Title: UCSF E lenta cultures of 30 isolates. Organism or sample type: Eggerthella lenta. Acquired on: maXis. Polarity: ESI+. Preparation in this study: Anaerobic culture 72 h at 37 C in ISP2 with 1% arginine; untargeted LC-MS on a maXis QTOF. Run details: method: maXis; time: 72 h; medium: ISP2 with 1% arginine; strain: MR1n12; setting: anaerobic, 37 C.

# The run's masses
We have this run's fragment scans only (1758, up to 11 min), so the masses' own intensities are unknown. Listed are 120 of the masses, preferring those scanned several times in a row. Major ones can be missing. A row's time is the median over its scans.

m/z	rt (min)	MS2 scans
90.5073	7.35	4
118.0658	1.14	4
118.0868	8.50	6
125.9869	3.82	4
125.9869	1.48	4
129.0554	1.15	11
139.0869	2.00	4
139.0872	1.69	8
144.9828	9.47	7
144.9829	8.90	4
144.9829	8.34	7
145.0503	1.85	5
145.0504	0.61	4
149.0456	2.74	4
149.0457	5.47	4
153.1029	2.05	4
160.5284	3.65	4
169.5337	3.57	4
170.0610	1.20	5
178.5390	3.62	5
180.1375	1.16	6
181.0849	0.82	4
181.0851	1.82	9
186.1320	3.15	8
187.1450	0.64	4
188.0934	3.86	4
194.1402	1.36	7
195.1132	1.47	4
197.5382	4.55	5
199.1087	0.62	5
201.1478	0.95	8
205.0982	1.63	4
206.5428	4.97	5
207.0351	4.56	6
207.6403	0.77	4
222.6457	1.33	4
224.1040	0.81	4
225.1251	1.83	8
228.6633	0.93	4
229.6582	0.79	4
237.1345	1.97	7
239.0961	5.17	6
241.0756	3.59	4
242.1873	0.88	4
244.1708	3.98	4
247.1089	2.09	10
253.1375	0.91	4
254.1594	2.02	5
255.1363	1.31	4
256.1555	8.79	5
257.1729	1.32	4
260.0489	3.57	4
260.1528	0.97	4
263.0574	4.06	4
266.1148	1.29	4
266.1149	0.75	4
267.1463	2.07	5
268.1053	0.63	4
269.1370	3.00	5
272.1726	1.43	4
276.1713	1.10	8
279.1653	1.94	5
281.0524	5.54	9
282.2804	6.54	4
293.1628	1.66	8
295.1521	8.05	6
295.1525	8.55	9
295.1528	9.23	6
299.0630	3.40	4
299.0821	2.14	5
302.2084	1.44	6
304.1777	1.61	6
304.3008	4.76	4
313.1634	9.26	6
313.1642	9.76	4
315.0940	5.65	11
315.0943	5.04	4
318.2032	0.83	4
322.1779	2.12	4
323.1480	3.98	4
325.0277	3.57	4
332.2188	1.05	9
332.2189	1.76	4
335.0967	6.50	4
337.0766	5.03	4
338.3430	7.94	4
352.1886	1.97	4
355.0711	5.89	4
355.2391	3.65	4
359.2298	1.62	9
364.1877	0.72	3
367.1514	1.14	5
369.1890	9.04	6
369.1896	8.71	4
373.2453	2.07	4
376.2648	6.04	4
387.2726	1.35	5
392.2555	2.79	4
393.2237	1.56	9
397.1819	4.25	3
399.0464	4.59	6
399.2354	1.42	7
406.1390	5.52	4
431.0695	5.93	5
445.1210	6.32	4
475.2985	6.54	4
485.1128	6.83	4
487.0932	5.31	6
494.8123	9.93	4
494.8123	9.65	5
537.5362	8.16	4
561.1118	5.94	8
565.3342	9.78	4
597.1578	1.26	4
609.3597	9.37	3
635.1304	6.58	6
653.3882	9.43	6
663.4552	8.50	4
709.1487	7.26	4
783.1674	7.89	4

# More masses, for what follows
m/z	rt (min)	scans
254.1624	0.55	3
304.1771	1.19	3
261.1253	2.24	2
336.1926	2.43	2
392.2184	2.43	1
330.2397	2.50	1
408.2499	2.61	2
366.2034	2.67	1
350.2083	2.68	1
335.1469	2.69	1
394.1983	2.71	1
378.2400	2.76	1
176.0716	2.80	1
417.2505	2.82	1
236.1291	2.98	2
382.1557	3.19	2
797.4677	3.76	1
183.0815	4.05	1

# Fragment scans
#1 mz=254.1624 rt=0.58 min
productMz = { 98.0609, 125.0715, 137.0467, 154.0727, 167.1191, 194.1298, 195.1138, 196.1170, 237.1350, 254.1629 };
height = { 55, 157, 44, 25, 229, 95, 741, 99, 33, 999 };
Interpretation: [M+H]+ of C11H19N5O2; a weak lead is Verpacamide A, NC(N)=NCCCC1NC(=O)C2CCCN2C1=O or something close to it. Confidence 0.67. Likely class: Carboxylic acids and derivatives.
Peaks:
98.0609: C5H8NO+
125.0715: C6H9N2O+
137.0467: C5H5N4O+
167.1191: C9H15N2O+ (loss of C2H5N3O)
194.1298: C10H16N3O+ (loss of CH4N2O)
195.1138: C10H15N2O2+ (loss of CH5N3)
237.1350: C11H17N4O2+ (loss of NH3)
254.1629: C11H20N5O2+ (precursor)

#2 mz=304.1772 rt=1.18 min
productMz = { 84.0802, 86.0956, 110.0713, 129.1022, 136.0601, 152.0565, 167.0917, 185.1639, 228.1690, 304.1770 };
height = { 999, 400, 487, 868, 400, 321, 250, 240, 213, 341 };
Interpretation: [M+H]+ of C15H21N5O2; a weak lead is N=C(N)NCCCC1NC(=O)C(Cc2ccccc2)NC1=O or something close to it. Confidence 0.67. Likely class: Carboxylic acids and derivatives. A better scan would help confirm this.
Peaks:
84.0802: C5H10N+
86.0956: C5H12N+
110.0713: C5H8N3+
129.1022: C6H13N2O+
152.0565: C5H6N5O+
304.1770: C15H22N5O2+ (precursor)

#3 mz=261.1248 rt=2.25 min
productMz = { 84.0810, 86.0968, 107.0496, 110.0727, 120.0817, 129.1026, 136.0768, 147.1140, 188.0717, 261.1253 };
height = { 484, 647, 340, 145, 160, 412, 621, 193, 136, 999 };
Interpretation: [M+H]+ of C14H16N2O3; a weak lead is cyclo(tyrosyl-prolyl), O=C1NC(Cc2ccc(O)cc2)C(=O)N2CCCC12 or something close to it. Confidence 0.65.
Peaks:
84.0810: C5H10N+
86.0968: C5H12N+
107.0496: C7H7O+
120.0817: C8H10N+
129.1026: C6H13N2O+
136.0768: C8H10NO+
188.0717: C11H10NO2+ (loss of C3H7NO)
261.1253: C14H17N2O3+ (precursor)

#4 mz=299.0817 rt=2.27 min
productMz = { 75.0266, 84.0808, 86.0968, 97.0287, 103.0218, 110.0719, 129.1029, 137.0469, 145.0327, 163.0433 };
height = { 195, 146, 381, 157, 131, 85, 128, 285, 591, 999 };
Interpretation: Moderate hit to 5'-Methylthioinosine, CSCC1OC(n2cnc3c(=O)nc[nH]c32)C(O)C1O; C11H14N4O4S as [M+H]+. The formula is firmer than the structure.
Peaks:
75.0266: C3H7S+
97.0287: C5H5O2+
103.0218: C4H7OS+
137.0469: C5H5N4O+
145.0327: C6H9O2S+
163.0433: C6H11O3S+

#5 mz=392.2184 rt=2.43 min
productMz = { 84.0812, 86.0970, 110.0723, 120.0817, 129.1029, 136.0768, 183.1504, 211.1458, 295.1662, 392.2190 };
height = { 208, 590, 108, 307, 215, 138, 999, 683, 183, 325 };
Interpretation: [M+H]+ of C20H29N3O5; a weak lead is Pro-Leu-Tyr, CC(C)CC(NC(=O)C1CCCN1)C(=O)NC(Cc1ccc(O)cc1)C(=O)O or something close to it. Confidence 0.51.
Candidates for C20H29N3O5 [M+H]+, with the chance of each:
0.13 Pro-Leu-Tyr, CC(C)CC(NC(=O)C1CCCN1)C(=O)NC(Cc1ccc(O)cc1)C(=O)O
0.07 Pro-Ile-Tyr, CCC(C)C(NC(=O)C1CCCN1)C(=O)NC(Cc1ccc(O)cc1)C(=O)O
0.80 something else
Peaks:
84.0812: C5H10N+
86.0970: C5H12N+
110.0723: C5H8N3+
120.0817: C8H10N+
129.1029: C6H13N2O+
136.0768: C8H10NO+
183.1504: C10H19N2O+
211.1458: C11H19N2O2+
295.1662: C15H23N2O4+ (loss of C5H7NO)
392.2190: C20H30N3O5+ (precursor)

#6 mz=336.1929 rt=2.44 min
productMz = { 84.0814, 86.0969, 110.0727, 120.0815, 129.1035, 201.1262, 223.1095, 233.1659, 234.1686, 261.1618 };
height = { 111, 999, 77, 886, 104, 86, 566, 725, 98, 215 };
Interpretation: [M+H]+ of C17H25N3O4; a weak lead is Leu-Phe-Gly, CC(C)CC(N)C(=O)NC(Cc1ccccc1)C(=O)NCC(=O)O or something close to it. Confidence 0.52.
Candidates for C17H25N3O4 [M+H]+, with the chance of each:
0.38 Leu-Phe-Gly, CC(C)CC(N)C(=O)NC(Cc1ccccc1)C(=O)NCC(=O)O
0.07 Ile-Phe-Gly, CCC(C)C(N)C(=O)NC(Cc1ccccc1)C(=O)NCC(=O)O
0.55 something else
Peaks:
84.0814: C5H10N+
86.0969: C5H12N+
120.0815: C8H10N+
129.1035: C6H13N2O+
223.1095: C11H15N2O3+
233.1659: C14H21N2O+
261.1618: C15H21N2O2+ (loss of C2H5NO2)

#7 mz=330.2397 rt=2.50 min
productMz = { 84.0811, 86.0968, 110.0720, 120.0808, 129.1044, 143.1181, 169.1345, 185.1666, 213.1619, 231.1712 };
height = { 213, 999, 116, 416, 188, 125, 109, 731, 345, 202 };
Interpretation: [M+H]+ of C16H31N3O4; a weak lead is Ile-Val-Val, CCC(C)C(N)C(=O)NC(C(=O)NC(C(=O)O)C(C)C)C(C)C or something close to it. Confidence 0.51.
Peaks:
84.0811: C5H10N+
86.0968: C5H12N+
110.0720: C5H8N3+
120.0808: C8H10N+
143.1181: C7H15N2O+
169.1345: C9H17N2O+
231.1712: C11H23N2O3+ (loss of C5H9NO)

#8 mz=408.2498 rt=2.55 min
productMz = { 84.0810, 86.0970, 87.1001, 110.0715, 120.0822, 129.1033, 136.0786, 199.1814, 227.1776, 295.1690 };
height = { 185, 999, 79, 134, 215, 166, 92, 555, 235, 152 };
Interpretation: [M+H]+ of C21H33N3O5; probably Leu-Leu-Tyr, CC(C)CC(N)C(=O)NC(CC(C)C)C(=O)NC(Cc1ccc(O)cc1)C(=O)O or a near isomer. Confidence 0.87.
Candidates for C21H33N3O5 [M+H]+, with the chance of each:
0.07 Leu-Leu-Tyr, CC(C)CC(N)C(=O)NC(CC(C)C)C(=O)NC(Cc1ccc(O)cc1)C(=O)O
0.05 Leu-Ile-Tyr, CCC(C)C(NC(=O)C(N)CC(C)C)C(=O)NC(Cc1ccc(O)cc1)C(=O)O
0.03 Ile-Leu-Tyr, CCC(C)C(N)C(=O)NC(CC(C)C)C(=O)NC(Cc1ccc(O)cc1)C(=O)O
0.85 something else
Peaks:
84.0810: C5H10N+
86.0970: C5H12N+
110.0715: C5H8N3+
129.1033: C6H13N2O+
199.1814: C11H23N2O+
295.1690: C20H23O2+

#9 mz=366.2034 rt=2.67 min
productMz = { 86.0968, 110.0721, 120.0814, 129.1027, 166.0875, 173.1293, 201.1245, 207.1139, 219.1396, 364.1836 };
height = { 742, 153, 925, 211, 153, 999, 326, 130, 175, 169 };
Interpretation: [M+H]+ of C18H27N3O5; a weak lead is Leu-Ser-Phe, CC(C)CC(N)C(=O)NC(CO)C(=O)NC(Cc1ccccc1)C(=O)O or something close to it. Confidence 0.52.
Peaks:
86.0968: C5H12N+
110.0721: C5H8N3+
120.0814: C8H10N+
129.1027: C6H13N2O+
166.0875: C9H12NO2+
173.1293: C8H17N2O2+
201.1245: C9H17N2O3+
207.1139: C11H15N2O2+
219.1396: C14H19O2+

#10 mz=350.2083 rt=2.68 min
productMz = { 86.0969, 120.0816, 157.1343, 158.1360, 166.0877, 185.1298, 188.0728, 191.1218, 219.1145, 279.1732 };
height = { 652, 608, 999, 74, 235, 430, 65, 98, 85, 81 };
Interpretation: [M+H]+ of C18H27N3O4; a weak lead is Ala-Leu-Phe, CC(C)CC(NC(=O)C(C)N)C(=O)NC(Cc1ccccc1)C(=O)O or something close to it. Confidence 0.53.
Candidates for C18H27N3O4 [M+H]+, with the chance of each:
0.40 Ala-Leu-Phe, CC(C)CC(NC(=O)C(C)N)C(=O)NC(Cc1ccccc1)C(=O)O
0.04 Ala-Ile-Phe, CCC(C)C(NC(=O)C(C)N)C(=O)NC(Cc1ccccc1)C(=O)O
0.03 Ala-Phe-Leu, CC(C)CC(NC(=O)C(Cc1ccccc1)NC(=O)C(C)N)C(=O)O
0.53 something else
Peaks:
86.0969: C5H12N+
120.0816: C8H10N+
157.1343: C8H17N2O+
185.1298: C9H17N2O2+
219.1145: C12H15N2O2+

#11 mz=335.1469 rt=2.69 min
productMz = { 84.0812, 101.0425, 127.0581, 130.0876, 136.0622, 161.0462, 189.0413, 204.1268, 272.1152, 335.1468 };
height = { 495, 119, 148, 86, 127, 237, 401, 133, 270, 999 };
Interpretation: Tentatively Lipoyllysine, NC(CCCCNC(=O)CCCCC1CCSS1)C(=O)O (C14H26N2O3S2, [M+H]+). Confidence 0.57. Likely class: Dithiolanes.
Candidates for C14H26N2O3S2 [M+H]+, with the chance of each:
0.57 Lipoyllysine, NC(CCCCNC(=O)CCCCC1CCSS1)C(=O)O
0.43 something else
Peaks:
84.0812: C5H10N+
101.0425: C5H9S+
127.0581: C7H11S+
161.0462: C7H13S2+
189.0413: C8H13OS2+
204.1268: C12H16N2O+•
272.1152: C13H22NOS2+ (loss of CH5NO2)
335.1468: C14H27N2O3S2+ (precursor)

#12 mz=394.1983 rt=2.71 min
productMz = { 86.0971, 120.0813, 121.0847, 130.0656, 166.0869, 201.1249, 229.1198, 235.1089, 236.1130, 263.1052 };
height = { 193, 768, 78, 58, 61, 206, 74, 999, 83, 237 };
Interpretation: [M+H]+ of C19H27N3O6; a weak lead is Leu-Phe-Asp, CC(C)CC(N)C(=O)NC(Cc1ccccc1)C(=O)NC(CC(=O)O)C(=O)O or something close to it. Confidence 0.51.
Peaks:
86.0971: C5H12N+
120.0813: C8H10N+
130.0656: C9H8N+
166.0869: C9H12NO2+
201.1249: C9H17N2O3+
229.1198: C10H17N2O4+
235.1089: C12H15N2O3+
263.1052: C16H13N3O+•

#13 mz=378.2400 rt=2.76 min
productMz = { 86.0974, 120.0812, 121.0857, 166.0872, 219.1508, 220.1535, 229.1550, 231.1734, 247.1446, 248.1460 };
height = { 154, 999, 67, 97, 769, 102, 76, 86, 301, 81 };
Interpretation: [M+H]+ of C20H31N3O4; a weak lead is Phe-Leu-Val, CC(C)CC(NC(=O)C(N)Cc1ccccc1)C(=O)NC(C(=O)O)C(C)C or something close to it. Confidence 0.52.
Peaks:
86.0974: C5H12N+
120.0812: C8H10N+
166.0872: C9H12NO2+
219.1508: C13H19N2O+
229.1550: C11H21N2O3+
247.1446: C14H19N2O2+

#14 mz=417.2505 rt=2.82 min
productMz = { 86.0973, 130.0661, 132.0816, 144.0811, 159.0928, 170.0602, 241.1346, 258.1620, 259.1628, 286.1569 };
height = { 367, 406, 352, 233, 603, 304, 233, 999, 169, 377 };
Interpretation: [M+H]+ of C22H32N4O4; a weak lead is CCC(C)C(NC(=O)C(NC(=O)C(N)Cc1c[nH]c2ccccc12)C(C)C)C(=O)O or something close to it. Confidence 0.52.
Candidates for C22H32N4O4 [M+H]+, with the chance of each:
0.37 CCC(C)C(NC(=O)C(NC(=O)C(N)Cc1c[nH]c2ccccc12)C(C)C)C(=O)O
0.17 CC(C)CC(NC(=O)C(NC(=O)C(N)Cc1c[nH]c2ccccc12)C(C)C)C(=O)O
0.46 something else
Peaks:
86.0973: C5H12N+
130.0661: C9H8N+
132.0816: C9H10N+
144.0811: C10H10N+
159.0928: C10H11N2+
170.0602: C11H8NO+
241.1346: C15H17N2O+

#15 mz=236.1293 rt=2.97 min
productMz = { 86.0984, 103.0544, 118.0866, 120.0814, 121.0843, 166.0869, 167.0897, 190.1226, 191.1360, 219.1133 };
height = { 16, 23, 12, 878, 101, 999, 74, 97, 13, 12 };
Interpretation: Neutral formula C13H17NO3 ([M+H]+); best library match Phe-C4:0, SMILES CCCC(=O)NC(Cc1ccccc1)C(=O)O.
Peaks:
103.0544: C8H7+
120.0814: C8H10N+ phenylalanine immonium
166.0869: C9H12NO2+ (piece *NC(Cc1ccccc1)C(=O)O)
190.1226: C12H16NO+ (loss of CH2O2)

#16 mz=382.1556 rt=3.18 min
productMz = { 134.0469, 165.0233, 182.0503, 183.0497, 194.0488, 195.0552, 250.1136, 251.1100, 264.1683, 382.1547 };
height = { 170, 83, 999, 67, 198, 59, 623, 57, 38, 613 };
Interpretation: [M+H]+ of C16H23N5O4S, probably CSc1nc(NCC=C(C)C)c2ncn(C3OC(CO)C(O)C3O)c2n1. Confidence 0.75.
Candidates for C16H23N5O4S [M+H]+, with the chance of each:
0.75 CSc1nc(NCC=C(C)C)c2ncn(C3OC(CO)C(O)C3O)c2n1
0.25 something else
Peaks:
134.0469: C5H4N5+
165.0233: C6H5N4S+
182.0503: C6H8N5S+
250.1136: C11H16N5S+ (piece *n1cnc2c(NCC=C(C)C)nc(SC)nc21)
382.1547: C16H24N5O4S+ (precursor)

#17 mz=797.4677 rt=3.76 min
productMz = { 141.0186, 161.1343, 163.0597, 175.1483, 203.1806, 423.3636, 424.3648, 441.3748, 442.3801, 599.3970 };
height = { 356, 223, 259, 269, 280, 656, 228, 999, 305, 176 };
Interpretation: [M+H]+ of C42H68O14; a weak lead is Soyasaponin III, CC1(C)CC(O)C2(C)CCC3(C)C(=CCC4C5(C)CCC(OC6OC(C(=O)O)C(O)C(O)C6OC6OC(CO)C(O)C(O)C6O)C(C)(CO)C5CCC43C)C2C1 or something close to it. Confidence 0.66. Likely class: Prenol lipids.
Peaks:
141.0186: C6H5O4+
163.0597: C6H11O5+
175.1483: C13H19+
203.1806: C15H23+
423.3636: C30H47O+
441.3748: C30H49O2+
599.3970: C36H55O7+

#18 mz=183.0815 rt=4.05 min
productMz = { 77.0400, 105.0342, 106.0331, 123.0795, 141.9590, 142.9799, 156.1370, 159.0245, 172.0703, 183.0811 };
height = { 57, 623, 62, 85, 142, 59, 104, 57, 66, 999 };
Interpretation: Tentatively Benzophenone, O=C(c1ccccc1)c1ccccc1 (C13H10O, [M+H]+). Confidence 0.61.
Candidates for C13H10O [M+H]+, with the chance of each:
0.61 Benzophenone, O=C(c1ccccc1)c1ccccc1
0.39 something else
Peaks:
105.0342: C7H5O+ (loss of C6H6)
183.0811: C13H11O+ (precursor)

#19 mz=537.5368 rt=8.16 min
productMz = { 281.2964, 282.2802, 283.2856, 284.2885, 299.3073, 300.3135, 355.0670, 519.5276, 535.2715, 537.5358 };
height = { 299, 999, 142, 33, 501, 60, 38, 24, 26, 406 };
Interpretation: [M+H]+ of C34H68N2O2; a weak lead is N-[2-(hexadecanoylamino)ethyl]hexadecanamide, CCCCCCCCCCCCCCCC(=O)NCCNC(=O)CCCCCCCCCCCCCCC or something close to it. Confidence 0.67.
Peaks:
281.2964: C18H37N2+
282.2802: C18H36NO+
299.3073: C18H39N2O+
537.5358: C34H69N2O2+ (precursor)

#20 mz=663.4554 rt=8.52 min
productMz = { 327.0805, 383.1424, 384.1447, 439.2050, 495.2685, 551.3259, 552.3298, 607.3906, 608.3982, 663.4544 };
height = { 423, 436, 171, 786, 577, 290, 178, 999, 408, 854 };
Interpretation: Formula C42H63O4P, ion [M+H]+. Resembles Tris(2,4-di-tert-butylphenyl)phosphate (CC(C)(C)c1ccc(OP(=O)(Oc2ccc(C(C)(C)C)cc2C(C)(C)C)Oc2ccc(C(C)(C)C)cc2C(C)(C)C)c(C(C)(C)C)c1) but not peak for peak; possibly an isomer.
Peaks:
383.1424: C22H24O4P+
439.2050: C26H32O4P+
495.2685: C30H40O4P+
607.3906: C38H56O4P+ (loss of C4H8)
608.3982: C38H57O4P+•
663.4544: C42H64O4P+ (precursor)

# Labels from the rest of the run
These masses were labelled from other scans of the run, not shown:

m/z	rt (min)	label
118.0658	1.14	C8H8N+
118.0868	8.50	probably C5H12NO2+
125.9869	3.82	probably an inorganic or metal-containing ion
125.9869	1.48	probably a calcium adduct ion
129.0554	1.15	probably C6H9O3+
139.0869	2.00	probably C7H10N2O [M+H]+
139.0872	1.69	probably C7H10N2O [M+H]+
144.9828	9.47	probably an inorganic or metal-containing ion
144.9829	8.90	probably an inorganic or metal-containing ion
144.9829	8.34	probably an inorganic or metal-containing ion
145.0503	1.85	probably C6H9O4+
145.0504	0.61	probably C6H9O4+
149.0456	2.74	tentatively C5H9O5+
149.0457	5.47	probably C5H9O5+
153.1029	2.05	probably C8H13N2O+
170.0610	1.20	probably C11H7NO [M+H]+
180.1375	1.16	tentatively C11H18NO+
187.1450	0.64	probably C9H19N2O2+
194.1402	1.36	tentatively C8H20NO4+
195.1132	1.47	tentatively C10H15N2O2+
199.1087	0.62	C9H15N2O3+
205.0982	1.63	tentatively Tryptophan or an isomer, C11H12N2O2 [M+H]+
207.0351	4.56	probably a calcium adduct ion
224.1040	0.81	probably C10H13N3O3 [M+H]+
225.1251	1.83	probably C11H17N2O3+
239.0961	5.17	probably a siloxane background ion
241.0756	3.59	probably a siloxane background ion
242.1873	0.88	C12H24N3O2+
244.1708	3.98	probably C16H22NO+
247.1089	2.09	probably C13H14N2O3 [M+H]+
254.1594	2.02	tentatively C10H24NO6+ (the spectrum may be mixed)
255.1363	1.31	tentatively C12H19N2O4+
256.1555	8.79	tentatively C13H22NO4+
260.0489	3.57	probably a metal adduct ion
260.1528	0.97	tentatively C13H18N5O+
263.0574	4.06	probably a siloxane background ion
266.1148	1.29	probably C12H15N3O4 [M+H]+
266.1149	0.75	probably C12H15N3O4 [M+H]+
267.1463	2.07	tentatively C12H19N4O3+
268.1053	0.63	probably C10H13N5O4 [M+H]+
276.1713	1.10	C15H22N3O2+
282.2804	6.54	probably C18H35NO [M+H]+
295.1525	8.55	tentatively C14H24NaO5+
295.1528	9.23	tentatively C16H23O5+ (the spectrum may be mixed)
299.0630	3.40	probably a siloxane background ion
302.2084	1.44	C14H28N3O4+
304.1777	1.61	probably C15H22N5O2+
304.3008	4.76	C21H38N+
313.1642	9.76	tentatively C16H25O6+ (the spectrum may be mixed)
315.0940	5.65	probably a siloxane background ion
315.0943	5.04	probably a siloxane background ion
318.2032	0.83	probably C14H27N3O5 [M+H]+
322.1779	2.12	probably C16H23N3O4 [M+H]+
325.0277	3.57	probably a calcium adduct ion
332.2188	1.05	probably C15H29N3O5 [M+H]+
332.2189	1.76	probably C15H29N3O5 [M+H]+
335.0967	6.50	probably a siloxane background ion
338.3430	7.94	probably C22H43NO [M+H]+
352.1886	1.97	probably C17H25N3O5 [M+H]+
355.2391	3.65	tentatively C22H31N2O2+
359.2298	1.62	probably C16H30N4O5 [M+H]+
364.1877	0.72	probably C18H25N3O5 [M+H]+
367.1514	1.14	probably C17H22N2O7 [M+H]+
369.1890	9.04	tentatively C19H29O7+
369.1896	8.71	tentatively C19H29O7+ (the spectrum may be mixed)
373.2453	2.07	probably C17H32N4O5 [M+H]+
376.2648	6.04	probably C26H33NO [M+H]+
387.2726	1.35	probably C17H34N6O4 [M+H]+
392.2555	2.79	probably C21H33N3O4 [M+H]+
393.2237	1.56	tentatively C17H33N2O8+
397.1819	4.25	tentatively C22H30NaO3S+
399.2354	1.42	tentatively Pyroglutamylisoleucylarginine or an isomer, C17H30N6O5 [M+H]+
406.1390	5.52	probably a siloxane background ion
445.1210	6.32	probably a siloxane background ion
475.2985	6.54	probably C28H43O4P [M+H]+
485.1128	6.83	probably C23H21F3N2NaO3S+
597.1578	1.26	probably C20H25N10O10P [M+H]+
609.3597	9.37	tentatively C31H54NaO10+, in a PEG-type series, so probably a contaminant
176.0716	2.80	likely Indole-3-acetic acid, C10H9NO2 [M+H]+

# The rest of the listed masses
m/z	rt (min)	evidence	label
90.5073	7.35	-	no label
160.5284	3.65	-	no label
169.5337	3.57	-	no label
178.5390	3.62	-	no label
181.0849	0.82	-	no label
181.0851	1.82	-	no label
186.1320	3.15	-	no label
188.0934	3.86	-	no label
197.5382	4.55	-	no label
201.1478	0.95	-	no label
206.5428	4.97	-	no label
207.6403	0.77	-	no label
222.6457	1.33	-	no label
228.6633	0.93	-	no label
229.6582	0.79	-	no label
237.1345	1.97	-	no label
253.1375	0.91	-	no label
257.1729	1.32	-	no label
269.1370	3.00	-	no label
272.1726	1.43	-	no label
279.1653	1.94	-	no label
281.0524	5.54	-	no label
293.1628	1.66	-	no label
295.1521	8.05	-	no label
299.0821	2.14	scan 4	tentatively 5'-Methylthioinosine or an isomer, C11H14N4O4S [M+H]+
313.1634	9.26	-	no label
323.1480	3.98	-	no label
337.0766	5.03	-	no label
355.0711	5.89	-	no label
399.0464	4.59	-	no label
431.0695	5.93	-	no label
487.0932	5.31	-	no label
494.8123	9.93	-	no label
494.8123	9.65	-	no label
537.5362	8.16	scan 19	tentatively N-[2-(hexadecanoylamino)ethyl]hexadecanamide or an isomer, C34H68N2O2 [M+H]+, usually a lab contaminant
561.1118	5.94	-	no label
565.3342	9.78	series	likely a PEG-type polymer or detergent, in a series 44.026 Da apart in neutral mass
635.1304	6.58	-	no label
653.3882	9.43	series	likely a PEG-type polymer or detergent, in a series 44.026 Da apart in neutral mass
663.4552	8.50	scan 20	tentatively Tris(2,4-di-tert-butylphenyl)phosphate or an isomer, C42H63O4P [M+H]+, usually a lab contaminant
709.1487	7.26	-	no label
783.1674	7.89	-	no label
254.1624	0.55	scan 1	tentatively Verpacamide A or an isomer, C11H19N5O2 [M+H]+
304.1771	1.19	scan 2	tentatively N=C(N)NCCCC1NC(=O)C(Cc2ccccc2)NC1=O or an isomer, C15H21N5O2 [M+H]+
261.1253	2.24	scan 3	tentatively cyclo(tyrosyl-prolyl) or an isomer, C14H16N2O3 [M+H]+
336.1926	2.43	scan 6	tentatively Leu-Phe-Gly or an isomer, C17H25N3O4 [M+H]+
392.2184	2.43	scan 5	tentatively Pro-Leu-Tyr or an isomer, C20H29N3O5 [M+H]+
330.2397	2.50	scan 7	tentatively Ile-Val-Val or an isomer, C16H31N3O4 [M+H]+
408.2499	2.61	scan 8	likely Leu-Leu-Tyr or an isomer, C21H33N3O5 [M+H]+
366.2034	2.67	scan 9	tentatively Leu-Ser-Phe or an isomer, C18H27N3O5 [M+H]+
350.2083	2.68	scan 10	tentatively Ala-Leu-Phe or an isomer, C18H27N3O4 [M+H]+
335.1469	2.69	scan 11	tentatively Lipoyllysine, C14H26N2O3S2 [M+H]+
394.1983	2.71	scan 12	tentatively Leu-Phe-Asp or an isomer, C19H27N3O6 [M+H]+
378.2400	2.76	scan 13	tentatively Phe-Leu-Val or an isomer, C20H31N3O4 [M+H]+
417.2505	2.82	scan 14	tentatively CCC(C)C(NC(=O)C(NC(=O)C(N)Cc1c[nH]c2ccccc12)C(C)C)C(=O)O or an isomer, C22H32N4O4 [M+H]+
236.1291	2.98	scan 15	putatively Phe-C4:0, C13H17NO3 [M+H]+
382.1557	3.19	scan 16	likely CSc1nc(NCC=C(C)C)c2ncn(C3OC(CO)C(O)C3O)c2n1, C16H23N5O4S [M+H]+
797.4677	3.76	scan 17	tentatively Soyasaponin III or an isomer, C42H68O14 [M+H]+
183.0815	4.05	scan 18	tentatively Benzophenone, C13H10O [M+H]+, usually a lab contaminant

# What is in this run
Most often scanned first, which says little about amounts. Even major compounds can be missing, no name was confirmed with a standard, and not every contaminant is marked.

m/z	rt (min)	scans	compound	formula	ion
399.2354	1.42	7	tentatively Pyroglutamylisoleucylarginine or an isomer	C17H30N6O5	[M+H]+
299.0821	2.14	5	tentatively 5'-Methylthioinosine or an isomer	C11H14N4O4S	[M+H]+
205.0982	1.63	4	tentatively Tryptophan or an isomer	C11H12N2O2	[M+H]+
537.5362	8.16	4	tentatively N-[2-(hexadecanoylamino)ethyl]hexadecanamide or an isomer, usually a lab contaminant	C34H68N2O2	[M+H]+
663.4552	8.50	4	tentatively Tris(2,4-di-tert-butylphenyl)phosphate or an isomer, usually a lab contaminant	C42H63O4P	[M+H]+
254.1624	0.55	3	tentatively Verpacamide A or an isomer	C11H19N5O2	[M+H]+
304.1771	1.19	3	tentatively N=C(N)NCCCC1NC(=O)C(Cc2ccccc2)NC1=O or an isomer	C15H21N5O2	[M+H]+
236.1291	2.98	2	putatively Phe-C4:0	C13H17NO3	[M+H]+
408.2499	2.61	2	likely Leu-Leu-Tyr or an isomer	C21H33N3O5	[M+H]+
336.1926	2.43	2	tentatively Leu-Phe-Gly or an isomer	C17H25N3O4	[M+H]+
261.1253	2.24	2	tentatively cyclo(tyrosyl-prolyl) or an isomer	C14H16N2O3	[M+H]+
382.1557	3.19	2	likely CSc1nc(NCC=C(C)C)c2ncn(C3OC(CO)C(O)C3O)c2n1	C16H23N5O4S	[M+H]+
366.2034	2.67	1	tentatively Leu-Ser-Phe or an isomer	C18H27N3O5	[M+H]+
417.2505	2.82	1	tentatively CCC(C)C(NC(=O)C(NC(=O)C(N)Cc1c[nH]c2ccccc12)C(C)C)C(=O)O or an isomer	C22H32N4O4	[M+H]+
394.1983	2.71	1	tentatively Leu-Phe-Asp or an isomer	C19H27N3O6	[M+H]+
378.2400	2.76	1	tentatively Phe-Leu-Val or an isomer	C20H31N3O4	[M+H]+
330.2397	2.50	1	tentatively Ile-Val-Val or an isomer	C16H31N3O4	[M+H]+
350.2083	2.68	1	tentatively Ala-Leu-Phe or an isomer	C18H27N3O4	[M+H]+
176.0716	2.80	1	likely Indole-3-acetic acid	C10H9NO2	[M+H]+
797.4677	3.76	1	tentatively Soyasaponin III or an isomer	C42H68O14	[M+H]+
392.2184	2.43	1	tentatively Pro-Leu-Tyr or an isomer	C20H29N3O5	[M+H]+
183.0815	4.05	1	tentatively Benzophenone, usually a lab contaminant	C13H10O	[M+H]+
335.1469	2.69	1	tentatively Lipoyllysine	C14H26N2O3S2	[M+H]+